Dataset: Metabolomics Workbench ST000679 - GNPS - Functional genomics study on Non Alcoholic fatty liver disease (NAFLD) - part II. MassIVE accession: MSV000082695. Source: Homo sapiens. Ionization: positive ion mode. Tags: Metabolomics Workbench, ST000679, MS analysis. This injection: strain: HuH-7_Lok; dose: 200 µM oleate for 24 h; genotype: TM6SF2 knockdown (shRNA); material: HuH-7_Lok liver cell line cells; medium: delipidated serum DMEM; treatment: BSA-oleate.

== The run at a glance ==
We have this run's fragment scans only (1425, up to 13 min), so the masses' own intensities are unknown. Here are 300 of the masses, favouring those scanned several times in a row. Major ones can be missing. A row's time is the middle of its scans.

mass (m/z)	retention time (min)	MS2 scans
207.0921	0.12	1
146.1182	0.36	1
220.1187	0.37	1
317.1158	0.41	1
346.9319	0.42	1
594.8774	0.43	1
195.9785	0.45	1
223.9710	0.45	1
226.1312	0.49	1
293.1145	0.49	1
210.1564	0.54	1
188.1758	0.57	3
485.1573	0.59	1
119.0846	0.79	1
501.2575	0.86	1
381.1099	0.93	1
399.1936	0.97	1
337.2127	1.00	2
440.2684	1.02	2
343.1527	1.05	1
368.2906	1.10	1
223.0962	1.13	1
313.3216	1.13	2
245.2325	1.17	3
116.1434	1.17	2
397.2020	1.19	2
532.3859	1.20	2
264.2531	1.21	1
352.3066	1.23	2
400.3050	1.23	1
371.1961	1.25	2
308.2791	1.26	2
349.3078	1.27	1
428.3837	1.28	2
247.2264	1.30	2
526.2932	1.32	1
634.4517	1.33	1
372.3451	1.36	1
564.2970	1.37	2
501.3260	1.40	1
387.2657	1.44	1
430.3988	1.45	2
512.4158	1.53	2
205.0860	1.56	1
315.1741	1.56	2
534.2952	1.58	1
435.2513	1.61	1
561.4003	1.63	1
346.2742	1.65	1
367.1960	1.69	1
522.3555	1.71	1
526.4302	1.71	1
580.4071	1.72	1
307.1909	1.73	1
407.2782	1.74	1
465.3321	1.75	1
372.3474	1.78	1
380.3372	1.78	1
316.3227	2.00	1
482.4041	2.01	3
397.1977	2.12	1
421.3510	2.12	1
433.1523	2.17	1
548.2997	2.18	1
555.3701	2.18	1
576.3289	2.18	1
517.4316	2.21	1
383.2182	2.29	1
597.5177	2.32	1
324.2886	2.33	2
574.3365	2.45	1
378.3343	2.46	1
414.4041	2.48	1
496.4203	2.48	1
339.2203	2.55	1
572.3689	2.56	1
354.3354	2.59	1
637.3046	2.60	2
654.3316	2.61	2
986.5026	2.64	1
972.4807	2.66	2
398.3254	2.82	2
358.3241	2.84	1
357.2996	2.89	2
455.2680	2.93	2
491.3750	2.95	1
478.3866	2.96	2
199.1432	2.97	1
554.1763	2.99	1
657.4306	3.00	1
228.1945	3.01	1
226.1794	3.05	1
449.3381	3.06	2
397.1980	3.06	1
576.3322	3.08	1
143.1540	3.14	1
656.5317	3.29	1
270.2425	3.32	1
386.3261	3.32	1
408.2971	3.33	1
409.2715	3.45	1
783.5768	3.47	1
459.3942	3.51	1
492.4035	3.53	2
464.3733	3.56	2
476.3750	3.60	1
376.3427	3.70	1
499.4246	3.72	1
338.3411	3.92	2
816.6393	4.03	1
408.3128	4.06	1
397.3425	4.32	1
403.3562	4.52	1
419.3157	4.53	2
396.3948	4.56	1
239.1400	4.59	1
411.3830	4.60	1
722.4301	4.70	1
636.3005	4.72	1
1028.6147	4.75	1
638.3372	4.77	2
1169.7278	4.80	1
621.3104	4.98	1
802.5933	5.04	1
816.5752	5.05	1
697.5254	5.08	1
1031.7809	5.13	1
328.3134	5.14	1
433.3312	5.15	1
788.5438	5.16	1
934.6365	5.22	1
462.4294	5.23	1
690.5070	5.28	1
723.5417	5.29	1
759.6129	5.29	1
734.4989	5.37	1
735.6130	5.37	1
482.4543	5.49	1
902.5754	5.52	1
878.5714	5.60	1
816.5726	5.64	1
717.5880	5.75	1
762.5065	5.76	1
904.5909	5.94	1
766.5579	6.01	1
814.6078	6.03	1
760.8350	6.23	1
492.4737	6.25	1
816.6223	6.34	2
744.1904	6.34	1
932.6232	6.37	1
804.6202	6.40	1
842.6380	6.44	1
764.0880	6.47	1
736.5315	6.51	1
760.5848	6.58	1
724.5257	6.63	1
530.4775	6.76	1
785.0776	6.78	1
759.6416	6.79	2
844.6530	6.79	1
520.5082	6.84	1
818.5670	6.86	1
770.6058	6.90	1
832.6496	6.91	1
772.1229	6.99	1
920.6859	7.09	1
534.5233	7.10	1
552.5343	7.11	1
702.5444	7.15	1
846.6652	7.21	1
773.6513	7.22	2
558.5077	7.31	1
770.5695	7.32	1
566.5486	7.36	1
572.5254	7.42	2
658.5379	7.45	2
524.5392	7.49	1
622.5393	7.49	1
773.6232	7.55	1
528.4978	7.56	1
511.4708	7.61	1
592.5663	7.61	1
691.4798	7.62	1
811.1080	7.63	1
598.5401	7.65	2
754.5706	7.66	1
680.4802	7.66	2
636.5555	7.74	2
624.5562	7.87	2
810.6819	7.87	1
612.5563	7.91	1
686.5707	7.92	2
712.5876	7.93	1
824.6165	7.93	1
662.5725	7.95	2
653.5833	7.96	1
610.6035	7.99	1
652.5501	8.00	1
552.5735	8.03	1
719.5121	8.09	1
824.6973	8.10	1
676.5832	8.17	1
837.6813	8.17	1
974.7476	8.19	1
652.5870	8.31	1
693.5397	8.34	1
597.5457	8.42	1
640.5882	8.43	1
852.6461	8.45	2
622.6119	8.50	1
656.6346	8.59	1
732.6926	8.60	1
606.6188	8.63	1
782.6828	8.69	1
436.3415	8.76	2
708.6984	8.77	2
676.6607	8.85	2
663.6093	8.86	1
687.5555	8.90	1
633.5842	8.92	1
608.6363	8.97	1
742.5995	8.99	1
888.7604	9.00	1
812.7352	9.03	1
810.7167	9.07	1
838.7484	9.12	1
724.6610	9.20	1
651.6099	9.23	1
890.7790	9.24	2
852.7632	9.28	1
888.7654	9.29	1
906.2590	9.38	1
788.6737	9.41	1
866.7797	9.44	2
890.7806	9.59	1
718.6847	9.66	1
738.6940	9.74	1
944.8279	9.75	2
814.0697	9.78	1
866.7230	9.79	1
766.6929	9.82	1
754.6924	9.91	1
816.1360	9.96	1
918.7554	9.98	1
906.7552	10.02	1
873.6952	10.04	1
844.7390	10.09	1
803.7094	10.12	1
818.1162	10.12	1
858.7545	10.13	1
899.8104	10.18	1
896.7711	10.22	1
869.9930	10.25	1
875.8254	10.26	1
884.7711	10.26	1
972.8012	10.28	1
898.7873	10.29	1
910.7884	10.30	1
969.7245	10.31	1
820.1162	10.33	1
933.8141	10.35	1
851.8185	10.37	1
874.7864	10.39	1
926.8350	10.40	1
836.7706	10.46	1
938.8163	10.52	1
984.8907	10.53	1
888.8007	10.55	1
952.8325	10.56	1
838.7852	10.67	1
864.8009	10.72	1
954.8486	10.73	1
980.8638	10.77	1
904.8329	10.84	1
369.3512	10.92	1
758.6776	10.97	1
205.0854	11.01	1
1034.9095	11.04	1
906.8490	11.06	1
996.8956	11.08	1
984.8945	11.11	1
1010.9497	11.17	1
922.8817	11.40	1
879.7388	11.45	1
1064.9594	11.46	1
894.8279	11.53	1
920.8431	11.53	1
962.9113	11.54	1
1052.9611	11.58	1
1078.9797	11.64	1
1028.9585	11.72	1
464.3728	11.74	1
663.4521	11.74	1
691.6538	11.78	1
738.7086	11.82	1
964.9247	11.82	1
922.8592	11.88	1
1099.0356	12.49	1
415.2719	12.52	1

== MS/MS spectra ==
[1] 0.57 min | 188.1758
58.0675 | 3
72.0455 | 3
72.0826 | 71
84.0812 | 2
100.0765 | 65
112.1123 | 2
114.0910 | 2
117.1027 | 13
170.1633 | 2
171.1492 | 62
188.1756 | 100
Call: Putatively N1-Acetylspermidine (C9H21N3O, [M+H]+): CC(=O)NCCCNCCCCN. Class: Carboximidic acids and derivatives.
Annotated peaks: 84.0812: C5H10N+; 100.0765: C5H10NO+ from *CCCNC(C)=O; 112.1123: C7H14N+ loss of C2H8N2O; 114.0910: C6H12NO+ loss of C3H10N2; 117.1027: C5H13N2O+ from *NCCCNC(C)=O; 171.1492: C9H19N2O+ loss of NH3; 188.1756: C9H22N3O+ (precursor)

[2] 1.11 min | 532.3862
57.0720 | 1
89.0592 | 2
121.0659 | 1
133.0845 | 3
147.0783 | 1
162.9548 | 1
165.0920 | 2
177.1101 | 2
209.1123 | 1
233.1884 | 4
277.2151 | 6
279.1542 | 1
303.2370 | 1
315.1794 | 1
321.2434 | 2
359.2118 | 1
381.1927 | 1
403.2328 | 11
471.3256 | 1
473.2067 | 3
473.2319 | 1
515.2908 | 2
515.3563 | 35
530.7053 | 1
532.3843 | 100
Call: [M+NH4]+ of C28H50O8; best candidate, uncertain: CC(C)(C)CC(C)(C)c1ccc(OCCOCCOCCOCCOCCOCCOCCO)cc1. (p = 0.64). Class: Benzene and substituted derivatives. This scan alone may not settle the call.
Possible structures for C28H50O8 [M+NH4]+ (probability): 0.64 CC(C)(C)CC(C)(C)c1ccc(OCCOCCOCCOCCOCCOCCOCCO)cc1; 0.03 CCCCCC(C)(C)c1ccc(OCCOCCOCCOCCOCCOCCOCCO)cc1; 0.33 none of these
Annotated peaks: 277.2151: C18H29O2+; 403.2328: C20H35O8+; 515.3563: C28H51O8+ loss of NH3; 532.3843: C28H54NO8+ (precursor)

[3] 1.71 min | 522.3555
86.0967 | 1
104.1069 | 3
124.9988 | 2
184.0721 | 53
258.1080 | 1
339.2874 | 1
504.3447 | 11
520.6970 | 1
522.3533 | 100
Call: Fragments are those of a lysophosphatidylcholine. Mass fits LPC 18:1, C26H52NO7P, as [M+H]+.
Annotated peaks: 104.1069: C5H14NO+; 504.3447: C26H51NO6P+ loss of H2O; 522.3533: C26H53NO7P+ (precursor)

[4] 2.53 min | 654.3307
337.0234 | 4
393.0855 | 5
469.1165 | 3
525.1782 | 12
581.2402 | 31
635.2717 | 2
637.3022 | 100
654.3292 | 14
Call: [M+NH4]+ of C33H50O8P2; best candidate, uncertain: CC(C)(C)c1ccc(OP2(=O)OCC3(CO2)COP(=O)(Oc2ccc(C(C)(C)C)cc2C(C)(C)C)OC3)c(C(C)(C)C)c1. (p = 0.63).
Possible structures for C33H50O8P2 [M+NH4]+ (probability): 0.63 CC(C)(C)c1ccc(OP2(=O)OCC3(CO2)COP(=O)(Oc2ccc(C(C)(C)C)cc2C(C)(C)C)OC3)c(C(C)(C)C)c1; 0.37 none of these
Annotated peaks: 393.0855: C15H23O8P2+; 525.1782: C25H35O8P2+; 581.2402: C29H43O8P2+ loss of C4H11N; 637.3022: C33H51O8P2+ loss of NH3; 654.3292: C33H54NO8P2+ (precursor)

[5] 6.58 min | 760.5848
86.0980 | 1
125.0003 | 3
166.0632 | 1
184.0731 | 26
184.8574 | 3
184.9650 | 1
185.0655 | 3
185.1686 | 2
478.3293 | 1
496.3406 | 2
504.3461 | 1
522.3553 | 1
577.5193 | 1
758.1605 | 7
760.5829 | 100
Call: Lipid: PC 34:1 (C42H82NO8P, [M+H]+).
Annotated peaks: 125.0003: C2H6O4P+; 184.0731: C5H15NO4P+; 496.3406: C24H51NO7P+; 504.3461: C26H51NO6P+; 522.3553: C26H53NO7P+; 577.5193: C37H69O4+; 760.5829: C42H83NO8P+ (precursor)

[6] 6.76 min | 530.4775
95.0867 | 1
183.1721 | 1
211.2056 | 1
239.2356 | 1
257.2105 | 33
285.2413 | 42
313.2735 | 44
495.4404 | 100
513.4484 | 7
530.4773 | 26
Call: [M+NH4]+ of DG 28:0, C31H60O5 (rule-based lipid annotation).
Annotated peaks: 257.2105: C15H29O3+; 285.2413: C17H33O3+; 313.2735: C19H37O3+; 495.4404: C31H59O4+ loss of H2O + NH3; 513.4484: C31H61O5+ loss of NH3; 530.4773: C31H64NO5+ (precursor)

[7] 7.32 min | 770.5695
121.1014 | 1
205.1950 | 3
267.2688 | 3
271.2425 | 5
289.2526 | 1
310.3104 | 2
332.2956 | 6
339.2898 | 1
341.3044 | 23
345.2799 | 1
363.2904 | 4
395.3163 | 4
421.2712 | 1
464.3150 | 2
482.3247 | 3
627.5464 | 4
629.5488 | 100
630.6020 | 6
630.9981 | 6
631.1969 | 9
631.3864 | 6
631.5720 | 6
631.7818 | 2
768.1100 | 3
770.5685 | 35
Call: Lipid: PE 38:3 (C43H80NO8P, [M+H]+).
Annotated peaks: 271.2425: C20H31+; 332.2956: C22H38NO+; 341.3044: C21H41O3+; 627.5464: C38H76O4P+; 629.5488: C41H73O4+; 770.5685: C43H81NO8P+ (precursor)

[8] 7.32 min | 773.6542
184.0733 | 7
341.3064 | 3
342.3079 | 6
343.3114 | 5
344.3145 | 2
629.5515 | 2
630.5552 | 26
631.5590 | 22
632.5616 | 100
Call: Probably SM 39:1;O2, C44H89N2O6P, as [M+H]+. This scan alone may not settle the call. (p = 0.81).
Annotated peaks: 184.0733: C5H15NO4P+; 630.5552: C37H77NO4P+

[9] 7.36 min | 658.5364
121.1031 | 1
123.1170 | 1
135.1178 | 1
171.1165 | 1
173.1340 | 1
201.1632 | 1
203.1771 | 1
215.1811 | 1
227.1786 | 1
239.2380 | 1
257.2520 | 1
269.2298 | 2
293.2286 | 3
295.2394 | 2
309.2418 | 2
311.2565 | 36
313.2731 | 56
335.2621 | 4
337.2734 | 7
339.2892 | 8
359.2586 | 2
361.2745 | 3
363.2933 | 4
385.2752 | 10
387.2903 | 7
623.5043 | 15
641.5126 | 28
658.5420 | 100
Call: [M+NH4]+ of DG 38:6, C41H68O5 (rule-based lipid annotation).
Annotated peaks: 311.2565: C19H35O3+; 313.2731: C19H37O3+; 337.2734: C21H37O3+; 339.2892: C21H39O3+; 361.2745: C23H37O3+; 385.2752: C25H37O3+; 387.2903: C25H39O3+; 623.5043: C41H67O4+ loss of H2O + NH3; 641.5126: C41H69O5+ loss of NH3; 658.5420: C41H72NO5+ (precursor)

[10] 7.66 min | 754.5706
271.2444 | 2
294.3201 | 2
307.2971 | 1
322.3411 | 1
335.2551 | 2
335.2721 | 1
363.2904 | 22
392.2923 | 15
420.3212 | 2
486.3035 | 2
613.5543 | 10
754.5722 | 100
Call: A weak lead: PE O-38:4, C43H80NO7P, [M+H]+. (p = 0.59).
Annotated peaks: 363.2904: C23H39O3+; 420.3212: C22H47NO4P+; 613.5543: C41H73O3+; 754.5722: C43H81NO7P+ (precursor)

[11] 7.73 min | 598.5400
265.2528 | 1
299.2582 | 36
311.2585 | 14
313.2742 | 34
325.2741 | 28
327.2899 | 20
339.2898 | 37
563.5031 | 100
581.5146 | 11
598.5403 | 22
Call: Lipid: DG 33:1 (C36H68O5, [M+NH4]+). Only the total of carbons and double bonds is known.
Annotated peaks: 299.2582: C18H35O3+; 311.2585: C19H35O3+; 313.2742: C19H37O3+; 325.2741: C20H37O3+; 327.2899: C20H39O3+; 339.2898: C21H39O3+; 563.5031: C36H67O4+ loss of H2O + NH3; 581.5146: C36H69O5+ loss of NH3; 598.5403: C36H72NO5+ (precursor)

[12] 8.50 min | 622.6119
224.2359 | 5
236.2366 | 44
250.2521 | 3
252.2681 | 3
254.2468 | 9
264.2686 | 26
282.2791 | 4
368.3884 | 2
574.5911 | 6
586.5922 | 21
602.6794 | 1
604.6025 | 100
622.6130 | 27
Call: A weak lead: Cer 40:1;O2, C40H79NO3, [M+H]+. (p = 0.51).
Annotated peaks: 224.2359: C15H30N+; 236.2366: C16H30N+; 254.2468: C16H32NO+; 264.2686: C18H34N+; 282.2791: C18H36NO+; 574.5911: C39H76NO+ loss of CH4O2; 586.5922: C40H76NO+ loss of 2 H2O; 604.6025: C40H78NO2+ loss of H2O; 622.6130: C40H80NO3+ (precursor)

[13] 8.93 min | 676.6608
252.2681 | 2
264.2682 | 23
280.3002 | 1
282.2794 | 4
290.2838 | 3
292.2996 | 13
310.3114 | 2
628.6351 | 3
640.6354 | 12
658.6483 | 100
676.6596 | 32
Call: A weak lead: Cer 44:2;O2, C44H85NO3, [M+H]+. (p = 0.99).
Annotated peaks: 264.2682: C18H34N+; 292.2996: C20H38N+; 640.6354: C44H82NO+ loss of 2 H2O; 658.6483: C44H84NO2+ loss of H2O; 676.6596: C44H86NO3+ (precursor)

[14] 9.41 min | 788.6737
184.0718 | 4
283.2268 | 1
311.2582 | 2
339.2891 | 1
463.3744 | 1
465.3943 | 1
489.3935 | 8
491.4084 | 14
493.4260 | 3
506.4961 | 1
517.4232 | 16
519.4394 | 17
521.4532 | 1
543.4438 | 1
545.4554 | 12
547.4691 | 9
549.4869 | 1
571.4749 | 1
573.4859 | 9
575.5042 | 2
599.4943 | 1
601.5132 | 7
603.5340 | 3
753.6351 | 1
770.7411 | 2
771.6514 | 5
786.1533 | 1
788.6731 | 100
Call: triacylglycerol; TG 46:4; C49H86O6; [M+NH4]+.
Annotated peaks: 311.2582: C19H35O3+; 339.2891: C21H39O3+; 465.3943: C29H53O4+; 489.3935: C31H53O4+; 491.4084: C31H55O4+; 493.4260: C31H57O4+; 517.4232: C33H57O4+; 519.4394: C33H59O4+; 521.4532: C33H61O4+; 545.4554: C35H61O4+; 547.4691: C35H63O4+; 549.4869: C35H65O4+; 571.4749: C37H63O4+; 573.4859: C37H65O4+; 575.5042: C37H67O4+; 603.5340: C39H71O4+; 753.6351: C49H85O5+ loss of H2O + NH3; 771.6514: C49H87O6+ loss of NH3; 788.6731: C49H90NO6+ (precursor)

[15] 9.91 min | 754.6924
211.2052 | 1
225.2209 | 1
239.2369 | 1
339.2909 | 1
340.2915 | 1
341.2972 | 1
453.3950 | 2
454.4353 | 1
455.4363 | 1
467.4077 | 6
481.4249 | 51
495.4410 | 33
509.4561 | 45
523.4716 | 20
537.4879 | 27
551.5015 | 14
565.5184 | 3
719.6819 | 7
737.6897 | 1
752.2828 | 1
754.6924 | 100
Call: Lipid: TG 43:0 (C46H88O6, [M+NH4]+).
Annotated peaks: 453.3950: C28H53O4+; 467.4077: C29H55O4+; 481.4249: C30H57O4+; 495.4410: C31H59O4+; 509.4561: C32H61O4+; 523.4716: C33H63O4+; 537.4879: C34H65O4+; 551.5015: C35H67O4+; 565.5184: C36H69O4+; 754.6924: C46H92NO6+ (precursor)

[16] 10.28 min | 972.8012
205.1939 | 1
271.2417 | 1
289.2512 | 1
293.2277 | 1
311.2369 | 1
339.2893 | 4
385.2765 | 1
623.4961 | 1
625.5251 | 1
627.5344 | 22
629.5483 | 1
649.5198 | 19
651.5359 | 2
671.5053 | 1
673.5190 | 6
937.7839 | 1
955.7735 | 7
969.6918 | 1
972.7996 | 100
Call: triacylglycerol; TG 60:10; C63H102O6; [M+NH4]+.
Annotated peaks: 271.2417: C20H31+; 311.2369: C22H31O+; 339.2893: C21H39O3+; 627.5344: C41H71O4+; 649.5198: C43H69O4+; 651.5359: C43H71O4+; 673.5190: C45H69O4+; 955.7735: C63H103O6+ loss of NH3; 972.7996: C63H106NO6+ (precursor)

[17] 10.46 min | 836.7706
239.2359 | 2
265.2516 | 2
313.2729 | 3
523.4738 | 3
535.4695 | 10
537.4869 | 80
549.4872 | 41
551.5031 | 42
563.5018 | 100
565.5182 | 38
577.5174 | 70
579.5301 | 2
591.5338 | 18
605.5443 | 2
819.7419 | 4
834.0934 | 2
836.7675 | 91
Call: triacylglycerol; TG 49:1; C52H98O6; [M+NH4]+.
Annotated peaks: 535.4695: C34H63O4+; 537.4869: C34H65O4+; 549.4872: C35H65O4+; 551.5031: C35H67O4+; 563.5018: C36H67O4+; 565.5182: C36H69O4+; 577.5174: C37H69O4+; 591.5338: C38H71O4+; 819.7419: C52H99O6+ loss of NH3; 836.7675: C52H102NO6+ (precursor)

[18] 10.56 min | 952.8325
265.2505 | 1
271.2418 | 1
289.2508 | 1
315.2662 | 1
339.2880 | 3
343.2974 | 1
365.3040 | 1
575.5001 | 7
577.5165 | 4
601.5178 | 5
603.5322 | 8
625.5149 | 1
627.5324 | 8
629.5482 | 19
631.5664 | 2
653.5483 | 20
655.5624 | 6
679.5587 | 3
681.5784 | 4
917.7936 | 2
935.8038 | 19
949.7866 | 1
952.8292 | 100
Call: Level 3: TG 58:6 | C61H106O6 | [M+NH4]+.
Annotated peaks: 271.2418: C20H31+; 289.2508: C20H33O+; 315.2662: C22H35O+; 339.2880: C21H39O3+; 365.3040: C23H41O3+; 575.5001: C37H67O4+; 577.5165: C37H69O4+; 601.5178: C39H69O4+; 603.5322: C39H71O4+; 627.5324: C41H71O4+; 629.5482: C41H73O4+; 631.5664: C41H75O4+; 653.5483: C43H73O4+; 655.5624: C43H75O4+; 681.5784: C45H77O4+; 917.7936: C61H105O5+ loss of H2O + NH3; 935.8038: C61H107O6+ loss of NH3; 952.8292: C61H110NO6+ (precursor)

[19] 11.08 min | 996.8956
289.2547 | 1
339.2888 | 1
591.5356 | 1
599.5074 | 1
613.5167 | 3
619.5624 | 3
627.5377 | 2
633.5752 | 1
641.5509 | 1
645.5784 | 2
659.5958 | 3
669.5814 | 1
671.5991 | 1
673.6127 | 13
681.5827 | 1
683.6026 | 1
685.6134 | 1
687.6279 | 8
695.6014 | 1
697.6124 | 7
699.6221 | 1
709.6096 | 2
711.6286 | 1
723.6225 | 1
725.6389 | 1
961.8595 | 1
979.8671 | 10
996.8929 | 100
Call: [M+NH4]+ of TG 61:5, C64H114O6 (rule-based lipid annotation).
Annotated peaks: 339.2888: C21H39O3+; 591.5356: C38H71O4+; 613.5167: C40H69O4+; 619.5624: C40H75O4+; 627.5377: C41H71O4+; 641.5509: C42H73O4+; 645.5784: C42H77O4+; 659.5958: C43H79O4+; 669.5814: C44H77O4+; 671.5991: C44H79O4+; 673.6127: C44H81O4+; 681.5827: C45H77O4+; 685.6134: C45H81O4+; 687.6279: C45H83O4+; 697.6124: C46H81O4+; 709.6096: C47H81O4+; 711.6286: C47H83O4+; 961.8595: C64H113O5+ loss of H2O + NH3; 979.8671: C64H115O6+ loss of NH3; 996.8929: C64H118NO6+ (precursor)

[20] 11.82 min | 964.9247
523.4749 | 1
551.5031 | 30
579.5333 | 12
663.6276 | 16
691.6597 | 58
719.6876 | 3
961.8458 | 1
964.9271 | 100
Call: Lipid: TG 58:0 (C61H118O6, [M+NH4]+).
Annotated peaks: 551.5031: C35H67O4+; 579.5333: C37H71O4+; 663.6276: C43H83O4+; 691.6597: C45H87O4+; 719.6876: C47H91O4+; 964.9271: C61H122NO6+ (precursor)

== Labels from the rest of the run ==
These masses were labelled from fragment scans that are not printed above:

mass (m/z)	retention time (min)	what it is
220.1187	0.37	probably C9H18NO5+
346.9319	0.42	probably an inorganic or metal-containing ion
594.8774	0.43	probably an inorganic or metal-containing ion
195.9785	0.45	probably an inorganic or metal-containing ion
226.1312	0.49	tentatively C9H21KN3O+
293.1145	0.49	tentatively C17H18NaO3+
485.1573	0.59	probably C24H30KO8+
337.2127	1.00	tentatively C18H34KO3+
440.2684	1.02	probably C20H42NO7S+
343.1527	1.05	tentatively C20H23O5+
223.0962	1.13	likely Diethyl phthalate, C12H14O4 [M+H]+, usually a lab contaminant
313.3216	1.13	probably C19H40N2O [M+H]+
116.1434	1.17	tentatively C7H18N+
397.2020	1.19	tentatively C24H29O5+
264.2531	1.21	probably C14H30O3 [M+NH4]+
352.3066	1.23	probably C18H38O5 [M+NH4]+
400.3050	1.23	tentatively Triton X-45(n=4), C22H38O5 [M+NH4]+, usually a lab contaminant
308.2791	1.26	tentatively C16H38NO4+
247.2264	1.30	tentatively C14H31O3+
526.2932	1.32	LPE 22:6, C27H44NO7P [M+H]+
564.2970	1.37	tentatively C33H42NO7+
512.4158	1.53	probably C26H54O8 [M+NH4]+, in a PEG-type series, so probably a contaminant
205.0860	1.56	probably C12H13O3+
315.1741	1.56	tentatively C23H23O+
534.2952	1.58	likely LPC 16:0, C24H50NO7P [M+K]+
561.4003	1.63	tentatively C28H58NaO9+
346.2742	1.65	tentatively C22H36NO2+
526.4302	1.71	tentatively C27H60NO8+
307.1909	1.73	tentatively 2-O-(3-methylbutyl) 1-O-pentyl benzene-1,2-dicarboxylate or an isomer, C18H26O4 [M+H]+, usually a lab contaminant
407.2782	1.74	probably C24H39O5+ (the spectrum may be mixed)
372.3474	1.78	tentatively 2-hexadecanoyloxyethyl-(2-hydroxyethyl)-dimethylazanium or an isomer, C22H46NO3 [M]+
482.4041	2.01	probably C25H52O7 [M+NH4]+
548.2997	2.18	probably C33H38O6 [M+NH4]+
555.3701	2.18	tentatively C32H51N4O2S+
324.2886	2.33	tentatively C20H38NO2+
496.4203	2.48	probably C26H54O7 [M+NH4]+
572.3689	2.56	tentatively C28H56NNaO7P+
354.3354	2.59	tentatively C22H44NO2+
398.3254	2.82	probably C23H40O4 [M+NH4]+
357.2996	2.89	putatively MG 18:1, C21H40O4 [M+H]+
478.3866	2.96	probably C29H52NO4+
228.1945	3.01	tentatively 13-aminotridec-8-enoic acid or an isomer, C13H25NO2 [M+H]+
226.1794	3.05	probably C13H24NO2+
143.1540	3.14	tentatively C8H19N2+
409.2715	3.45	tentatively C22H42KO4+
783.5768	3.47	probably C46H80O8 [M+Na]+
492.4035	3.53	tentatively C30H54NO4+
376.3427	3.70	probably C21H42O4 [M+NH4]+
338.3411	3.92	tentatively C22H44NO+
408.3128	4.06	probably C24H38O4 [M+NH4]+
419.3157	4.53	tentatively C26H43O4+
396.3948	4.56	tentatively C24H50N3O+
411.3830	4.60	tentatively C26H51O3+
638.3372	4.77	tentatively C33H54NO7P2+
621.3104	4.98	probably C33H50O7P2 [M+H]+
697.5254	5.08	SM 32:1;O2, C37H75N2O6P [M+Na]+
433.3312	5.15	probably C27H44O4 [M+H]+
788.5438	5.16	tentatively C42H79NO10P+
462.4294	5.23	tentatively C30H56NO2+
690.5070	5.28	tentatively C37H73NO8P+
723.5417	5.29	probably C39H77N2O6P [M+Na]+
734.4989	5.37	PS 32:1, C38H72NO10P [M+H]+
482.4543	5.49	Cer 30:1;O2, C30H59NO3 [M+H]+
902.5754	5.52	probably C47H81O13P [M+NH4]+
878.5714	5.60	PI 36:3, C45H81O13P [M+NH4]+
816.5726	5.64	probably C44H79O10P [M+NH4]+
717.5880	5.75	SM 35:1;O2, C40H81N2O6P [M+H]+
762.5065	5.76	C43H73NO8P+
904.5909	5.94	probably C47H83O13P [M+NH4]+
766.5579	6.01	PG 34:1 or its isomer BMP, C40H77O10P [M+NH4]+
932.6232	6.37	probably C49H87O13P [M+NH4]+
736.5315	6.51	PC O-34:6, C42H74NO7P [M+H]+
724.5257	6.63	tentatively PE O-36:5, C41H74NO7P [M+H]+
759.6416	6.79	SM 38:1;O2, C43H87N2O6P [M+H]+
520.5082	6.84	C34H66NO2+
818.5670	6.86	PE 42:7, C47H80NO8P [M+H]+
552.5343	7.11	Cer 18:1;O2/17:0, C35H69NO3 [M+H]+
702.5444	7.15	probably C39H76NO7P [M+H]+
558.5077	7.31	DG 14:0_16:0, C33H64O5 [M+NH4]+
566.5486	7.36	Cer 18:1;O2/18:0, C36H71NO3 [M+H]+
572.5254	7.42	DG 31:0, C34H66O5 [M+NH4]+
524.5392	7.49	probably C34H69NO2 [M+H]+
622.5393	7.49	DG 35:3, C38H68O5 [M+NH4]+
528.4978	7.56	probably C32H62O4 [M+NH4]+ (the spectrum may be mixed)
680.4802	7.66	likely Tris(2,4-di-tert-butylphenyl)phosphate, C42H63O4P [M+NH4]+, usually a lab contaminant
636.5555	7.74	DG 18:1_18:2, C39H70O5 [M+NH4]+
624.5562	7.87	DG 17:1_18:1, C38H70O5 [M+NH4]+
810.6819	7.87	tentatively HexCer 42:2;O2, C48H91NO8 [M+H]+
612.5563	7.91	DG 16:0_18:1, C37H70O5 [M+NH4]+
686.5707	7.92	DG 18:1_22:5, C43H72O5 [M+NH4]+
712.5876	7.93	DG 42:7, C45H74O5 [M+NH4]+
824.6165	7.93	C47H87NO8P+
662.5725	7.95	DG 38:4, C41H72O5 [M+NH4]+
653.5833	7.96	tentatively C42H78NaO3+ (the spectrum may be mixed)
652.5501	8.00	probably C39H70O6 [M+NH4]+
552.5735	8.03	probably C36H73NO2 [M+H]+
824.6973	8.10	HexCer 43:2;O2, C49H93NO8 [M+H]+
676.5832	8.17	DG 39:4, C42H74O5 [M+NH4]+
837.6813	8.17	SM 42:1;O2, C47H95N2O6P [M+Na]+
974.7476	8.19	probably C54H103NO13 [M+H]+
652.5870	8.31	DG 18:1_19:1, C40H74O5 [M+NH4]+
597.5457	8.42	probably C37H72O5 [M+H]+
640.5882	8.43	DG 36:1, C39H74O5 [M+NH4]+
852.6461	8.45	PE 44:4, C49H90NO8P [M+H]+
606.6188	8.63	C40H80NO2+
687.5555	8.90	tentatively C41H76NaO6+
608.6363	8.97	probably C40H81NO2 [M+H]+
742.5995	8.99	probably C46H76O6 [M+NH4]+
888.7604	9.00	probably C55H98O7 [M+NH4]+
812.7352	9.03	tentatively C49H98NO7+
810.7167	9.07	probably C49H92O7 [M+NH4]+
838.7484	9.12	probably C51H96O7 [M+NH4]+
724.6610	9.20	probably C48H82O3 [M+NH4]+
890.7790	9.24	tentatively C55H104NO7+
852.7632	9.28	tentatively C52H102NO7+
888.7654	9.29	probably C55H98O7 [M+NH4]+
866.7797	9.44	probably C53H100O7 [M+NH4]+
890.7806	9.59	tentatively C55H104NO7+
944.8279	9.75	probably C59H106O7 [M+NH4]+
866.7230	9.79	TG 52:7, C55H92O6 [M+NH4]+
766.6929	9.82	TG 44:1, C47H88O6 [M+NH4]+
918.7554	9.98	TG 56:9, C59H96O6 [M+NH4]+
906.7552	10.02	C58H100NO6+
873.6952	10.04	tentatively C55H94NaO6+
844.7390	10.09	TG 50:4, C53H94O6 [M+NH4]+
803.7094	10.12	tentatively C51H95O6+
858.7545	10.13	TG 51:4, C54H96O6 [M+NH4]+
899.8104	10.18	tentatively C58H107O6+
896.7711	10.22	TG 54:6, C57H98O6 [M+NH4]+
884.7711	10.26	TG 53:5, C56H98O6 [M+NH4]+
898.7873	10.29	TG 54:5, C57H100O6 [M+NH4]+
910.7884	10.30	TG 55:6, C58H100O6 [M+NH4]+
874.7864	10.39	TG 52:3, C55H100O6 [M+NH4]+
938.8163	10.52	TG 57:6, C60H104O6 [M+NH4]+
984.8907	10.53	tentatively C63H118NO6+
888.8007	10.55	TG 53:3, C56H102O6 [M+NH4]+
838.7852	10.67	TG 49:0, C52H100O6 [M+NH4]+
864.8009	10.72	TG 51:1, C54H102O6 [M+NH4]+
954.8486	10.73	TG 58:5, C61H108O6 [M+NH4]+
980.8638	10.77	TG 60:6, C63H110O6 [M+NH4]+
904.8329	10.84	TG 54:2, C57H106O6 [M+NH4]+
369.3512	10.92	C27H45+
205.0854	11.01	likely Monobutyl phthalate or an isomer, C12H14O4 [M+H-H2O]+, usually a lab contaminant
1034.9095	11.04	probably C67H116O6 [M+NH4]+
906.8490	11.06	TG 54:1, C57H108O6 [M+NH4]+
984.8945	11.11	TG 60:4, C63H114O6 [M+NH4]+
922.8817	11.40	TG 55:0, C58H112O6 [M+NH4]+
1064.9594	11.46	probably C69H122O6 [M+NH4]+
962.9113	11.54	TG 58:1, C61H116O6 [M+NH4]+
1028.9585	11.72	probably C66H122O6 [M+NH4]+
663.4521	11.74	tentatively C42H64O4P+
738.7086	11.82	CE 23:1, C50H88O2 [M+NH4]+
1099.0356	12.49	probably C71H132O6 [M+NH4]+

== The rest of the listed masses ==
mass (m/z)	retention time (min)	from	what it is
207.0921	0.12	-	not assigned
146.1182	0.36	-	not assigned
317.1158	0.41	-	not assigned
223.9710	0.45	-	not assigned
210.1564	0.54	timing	probably [M+Na]+ of the molecule that gives 188.1758 (putatively N1-Acetylspermidine)
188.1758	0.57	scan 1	putatively N1-Acetylspermidine, C9H21N3O [M+H]+
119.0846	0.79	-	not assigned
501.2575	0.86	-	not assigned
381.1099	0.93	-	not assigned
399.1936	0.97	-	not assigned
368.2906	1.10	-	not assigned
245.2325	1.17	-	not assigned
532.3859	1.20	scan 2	tentatively CC(C)(C)CC(C)(C)c1ccc(OCCOCCOCCOCCOCCOCCOCCO)cc1, C28H50O8 [M+NH4]+, usually a lab contaminant
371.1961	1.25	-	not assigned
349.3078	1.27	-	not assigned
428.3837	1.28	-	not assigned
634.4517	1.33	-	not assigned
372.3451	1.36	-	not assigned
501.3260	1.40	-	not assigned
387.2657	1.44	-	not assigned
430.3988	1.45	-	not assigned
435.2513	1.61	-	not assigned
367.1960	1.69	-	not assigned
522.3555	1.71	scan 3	LPC 18:1, C26H52NO7P [M+H]+
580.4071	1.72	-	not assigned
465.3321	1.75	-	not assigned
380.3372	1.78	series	probably an ethoxylated polymer, in a series with steps of C2H4O
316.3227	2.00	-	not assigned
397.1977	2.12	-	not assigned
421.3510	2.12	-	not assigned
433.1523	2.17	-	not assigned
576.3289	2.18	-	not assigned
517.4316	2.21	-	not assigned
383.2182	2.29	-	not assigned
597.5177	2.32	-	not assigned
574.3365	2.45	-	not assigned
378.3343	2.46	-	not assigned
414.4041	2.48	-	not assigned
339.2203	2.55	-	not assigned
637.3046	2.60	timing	probably [M+H]+ of the molecule that gives 654.3316 (C33H50O8P2), usually a lab contaminant
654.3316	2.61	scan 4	tentatively CC(C)(C)c1ccc(OP2(=O)OCC3(CO2)COP(=O)(Oc2ccc(C(C)(C)C)cc2C(C)(C)C)OC3)c(C(C)(C)C)c1, C33H50O8P2 [M+NH4]+, usually a lab contaminant
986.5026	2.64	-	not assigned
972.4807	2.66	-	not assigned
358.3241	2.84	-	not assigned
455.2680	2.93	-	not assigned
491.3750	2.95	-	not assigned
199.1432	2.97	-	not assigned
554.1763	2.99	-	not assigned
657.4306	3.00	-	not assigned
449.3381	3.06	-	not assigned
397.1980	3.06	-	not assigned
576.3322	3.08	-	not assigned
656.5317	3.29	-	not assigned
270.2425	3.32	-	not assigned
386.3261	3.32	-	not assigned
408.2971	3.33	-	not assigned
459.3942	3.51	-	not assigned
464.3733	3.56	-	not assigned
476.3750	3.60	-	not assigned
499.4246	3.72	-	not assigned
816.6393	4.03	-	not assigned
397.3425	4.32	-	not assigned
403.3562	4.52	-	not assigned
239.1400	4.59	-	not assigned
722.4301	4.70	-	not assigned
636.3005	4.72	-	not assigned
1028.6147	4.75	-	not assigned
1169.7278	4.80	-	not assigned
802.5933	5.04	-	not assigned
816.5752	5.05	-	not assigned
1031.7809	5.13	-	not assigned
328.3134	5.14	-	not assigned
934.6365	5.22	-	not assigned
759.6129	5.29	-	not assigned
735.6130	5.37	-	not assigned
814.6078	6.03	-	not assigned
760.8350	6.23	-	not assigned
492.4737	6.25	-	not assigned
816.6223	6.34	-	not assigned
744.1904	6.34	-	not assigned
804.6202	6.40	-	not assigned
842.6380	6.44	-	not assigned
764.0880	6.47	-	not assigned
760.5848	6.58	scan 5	PC 34:1, C42H82NO8P [M+H]+
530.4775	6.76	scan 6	DG 28:0, C31H60O5 [M+NH4]+
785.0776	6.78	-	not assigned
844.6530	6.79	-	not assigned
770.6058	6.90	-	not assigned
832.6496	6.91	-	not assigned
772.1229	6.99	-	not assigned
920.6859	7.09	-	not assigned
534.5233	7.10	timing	probably [M+H-H2O]+ of the molecule that gives 552.5343 (Cer 18:1;O2/17:0)
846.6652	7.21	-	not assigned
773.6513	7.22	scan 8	likely SM 39:1;O2, C44H89N2O6P [M+H]+
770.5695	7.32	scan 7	PE 38:3, C43H80NO8P [M+H]+
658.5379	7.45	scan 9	DG 38:6, C41H68O5 [M+NH4]+
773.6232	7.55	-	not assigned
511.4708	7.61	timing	probably [M+H]+ of the molecule that gives 528.4978 (C32H62O4)
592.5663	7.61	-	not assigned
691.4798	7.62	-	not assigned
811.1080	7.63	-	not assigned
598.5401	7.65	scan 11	DG 33:1, C36H68O5 [M+NH4]+
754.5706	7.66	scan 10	tentatively PE O-38:4, C43H80NO7P [M+H]+
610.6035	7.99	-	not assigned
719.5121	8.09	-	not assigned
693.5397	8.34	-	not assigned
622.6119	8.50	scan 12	tentatively Cer 40:1;O2, C40H79NO3 [M+H]+
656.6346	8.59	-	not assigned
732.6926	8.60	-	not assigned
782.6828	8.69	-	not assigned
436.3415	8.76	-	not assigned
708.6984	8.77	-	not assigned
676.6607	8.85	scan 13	tentatively Cer 44:2;O2, C44H85NO3 [M+H]+
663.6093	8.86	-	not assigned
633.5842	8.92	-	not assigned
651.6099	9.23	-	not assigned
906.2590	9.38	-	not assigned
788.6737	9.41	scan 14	TG 46:4, C49H86O6 [M+NH4]+
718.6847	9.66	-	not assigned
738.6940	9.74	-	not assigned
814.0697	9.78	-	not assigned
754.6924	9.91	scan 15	TG 43:0, C46H88O6 [M+NH4]+
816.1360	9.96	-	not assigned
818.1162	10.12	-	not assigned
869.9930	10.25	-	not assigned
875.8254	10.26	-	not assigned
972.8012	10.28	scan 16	TG 60:10, C63H102O6 [M+NH4]+
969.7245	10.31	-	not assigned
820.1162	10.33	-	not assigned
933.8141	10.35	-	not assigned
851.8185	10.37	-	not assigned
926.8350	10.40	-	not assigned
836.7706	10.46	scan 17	TG 49:1, C52H98O6 [M+NH4]+
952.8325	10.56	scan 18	TG 58:6, C61H106O6 [M+NH4]+
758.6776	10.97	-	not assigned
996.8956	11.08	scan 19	TG 61:5, C64H114O6 [M+NH4]+
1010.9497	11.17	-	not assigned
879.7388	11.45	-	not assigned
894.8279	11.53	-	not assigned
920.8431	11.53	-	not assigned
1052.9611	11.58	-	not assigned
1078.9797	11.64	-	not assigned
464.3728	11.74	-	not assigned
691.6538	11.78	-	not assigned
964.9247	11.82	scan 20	TG 58:0, C61H118O6 [M+NH4]+
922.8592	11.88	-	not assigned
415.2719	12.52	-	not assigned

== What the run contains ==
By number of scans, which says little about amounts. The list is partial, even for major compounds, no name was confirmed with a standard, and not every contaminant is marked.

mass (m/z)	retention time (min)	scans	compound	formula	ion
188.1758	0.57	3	putatively N1-Acetylspermidine	C9H21N3O	[M+H]+
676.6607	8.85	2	tentatively Cer 44:2;O2	C44H85NO3	[M+H]+
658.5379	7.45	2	DG 38:6	C41H68O5	[M+NH4]+
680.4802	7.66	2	likely Tris(2,4-di-tert-butylphenyl)phosphate, usually a lab contaminant	C42H63O4P	[M+NH4]+
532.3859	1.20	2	tentatively CC(C)(C)CC(C)(C)c1ccc(OCCOCCOCCOCCOCCOCCOCCO)cc1, usually a lab contaminant	C28H50O8	[M+NH4]+
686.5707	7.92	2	DG 18:1_22:5	C43H72O5	[M+NH4]+
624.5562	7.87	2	DG 17:1_18:1	C38H70O5	[M+NH4]+
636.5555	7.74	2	DG 18:1_18:2	C39H70O5	[M+NH4]+
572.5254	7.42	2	DG 31:0	C34H66O5	[M+NH4]+
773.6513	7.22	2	likely SM 39:1;O2	C44H89N2O6P	[M+H]+
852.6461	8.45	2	PE 44:4	C49H90NO8P	[M+H]+
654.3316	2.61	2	tentatively CC(C)(C)c1ccc(OP2(=O)OCC3(CO2)COP(=O)(Oc2ccc(C(C)(C)C)cc2C(C)(C)C)OC3)c(C(C)(C)C)c1, usually a lab contaminant	C33H50O8P2	[M+NH4]+
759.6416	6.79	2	SM 38:1;O2	C43H87N2O6P	[M+H]+
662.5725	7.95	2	DG 38:4	C41H72O5	[M+NH4]+
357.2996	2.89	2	putatively MG 18:1	C21H40O4	[M+H]+
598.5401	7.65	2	DG 33:1	C36H68O5	[M+NH4]+
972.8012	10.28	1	TG 60:10	C63H102O6	[M+NH4]+
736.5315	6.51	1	PC O-34:6	C42H74NO7P	[M+H]+
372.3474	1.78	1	tentatively 2-hexadecanoyloxyethyl-(2-hydroxyethyl)-dimethylazanium or an isomer	C22H46NO3	[M]+
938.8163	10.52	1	TG 57:6	C60H104O6	[M+NH4]+
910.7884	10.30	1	TG 55:6	C58H100O6	[M+NH4]+
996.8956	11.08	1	TG 61:5	C64H114O6	[M+NH4]+
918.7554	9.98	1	TG 56:9	C59H96O6	[M+NH4]+
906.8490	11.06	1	TG 54:1	C57H108O6	[M+NH4]+
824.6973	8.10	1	HexCer 43:2;O2	C49H93NO8	[M+H]+
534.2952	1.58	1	likely LPC 16:0	C24H50NO7P	[M+K]+
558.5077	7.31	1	DG 14:0_16:0	C33H64O5	[M+NH4]+
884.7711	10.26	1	TG 53:5	C56H98O6	[M+NH4]+
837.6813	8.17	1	SM 42:1;O2	C47H95N2O6P	[M+Na]+
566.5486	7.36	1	Cer 18:1;O2/18:0	C36H71NO3	[M+H]+
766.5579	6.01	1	PG 34:1 or its isomer BMP	C40H77O10P	[M+NH4]+
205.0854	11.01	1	likely Monobutyl phthalate or an isomer, usually a lab contaminant	C12H14O4	[M+H-H2O]+
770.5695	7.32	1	PE 38:3	C43H80NO8P	[M+H]+
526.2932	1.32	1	LPE 22:6	C27H44NO7P	[M+H]+
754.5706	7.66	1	tentatively PE O-38:4	C43H80NO7P	[M+H]+
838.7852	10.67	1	TG 49:0	C52H100O6	[M+NH4]+
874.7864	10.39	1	TG 52:3	C55H100O6	[M+NH4]+
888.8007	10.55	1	TG 53:3	C56H102O6	[M+NH4]+
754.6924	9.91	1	TG 43:0	C46H88O6	[M+NH4]+
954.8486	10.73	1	TG 58:5	C61H108O6	[M+NH4]+
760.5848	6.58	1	PC 34:1	C42H82NO8P	[M+H]+
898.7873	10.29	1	TG 54:5	C57H100O6	[M+NH4]+
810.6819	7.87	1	tentatively HexCer 42:2;O2	C48H91NO8	[M+H]+
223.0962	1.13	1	likely Diethyl phthalate, usually a lab contaminant	C12H14O4	[M+H]+
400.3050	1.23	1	tentatively Triton X-45(n=4), usually a lab contaminant	C22H38O5	[M+NH4]+
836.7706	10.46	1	TG 49:1	C52H98O6	[M+NH4]+
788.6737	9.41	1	TG 46:4	C49H86O6	[M+NH4]+
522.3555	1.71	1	LPC 18:1	C26H52NO7P	[M+H]+
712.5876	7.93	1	DG 42:7	C45H74O5	[M+NH4]+
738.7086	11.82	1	CE 23:1	C50H88O2	[M+NH4]+
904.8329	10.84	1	TG 54:2	C57H106O6	[M+NH4]+
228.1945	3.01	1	tentatively 13-aminotridec-8-enoic acid or an isomer	C13H25NO2	[M+H]+
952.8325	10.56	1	TG 58:6	C61H106O6	[M+NH4]+
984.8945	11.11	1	TG 60:4	C63H114O6	[M+NH4]+
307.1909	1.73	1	tentatively 2-O-(3-methylbutyl) 1-O-pentyl benzene-1,2-dicarboxylate or an isomer, usually a lab contaminant	C18H26O4	[M+H]+
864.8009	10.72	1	TG 51:1	C54H102O6	[M+NH4]+
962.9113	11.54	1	TG 58:1	C61H116O6	[M+NH4]+
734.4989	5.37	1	PS 32:1	C38H72NO10P	[M+H]+
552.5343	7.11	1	Cer 18:1;O2/17:0	C35H69NO3	[M+H]+
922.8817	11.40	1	TG 55:0	C58H112O6	[M+NH4]+
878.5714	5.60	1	PI 36:3	C45H81O13P	[M+NH4]+
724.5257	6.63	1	tentatively PE O-36:5	C41H74NO7P	[M+H]+
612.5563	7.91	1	DG 16:0_18:1	C37H70O5	[M+NH4]+
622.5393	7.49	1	DG 35:3	C38H68O5	[M+NH4]+
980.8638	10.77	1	TG 60:6	C63H110O6	[M+NH4]+
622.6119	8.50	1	tentatively Cer 40:1;O2	C40H79NO3	[M+H]+
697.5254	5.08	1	SM 32:1;O2	C37H75N2O6P	[M+Na]+
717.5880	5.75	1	SM 35:1;O2	C40H81N2O6P	[M+H]+
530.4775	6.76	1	DG 28:0	C31H60O5	[M+NH4]+
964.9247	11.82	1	TG 58:0	C61H118O6	[M+NH4]+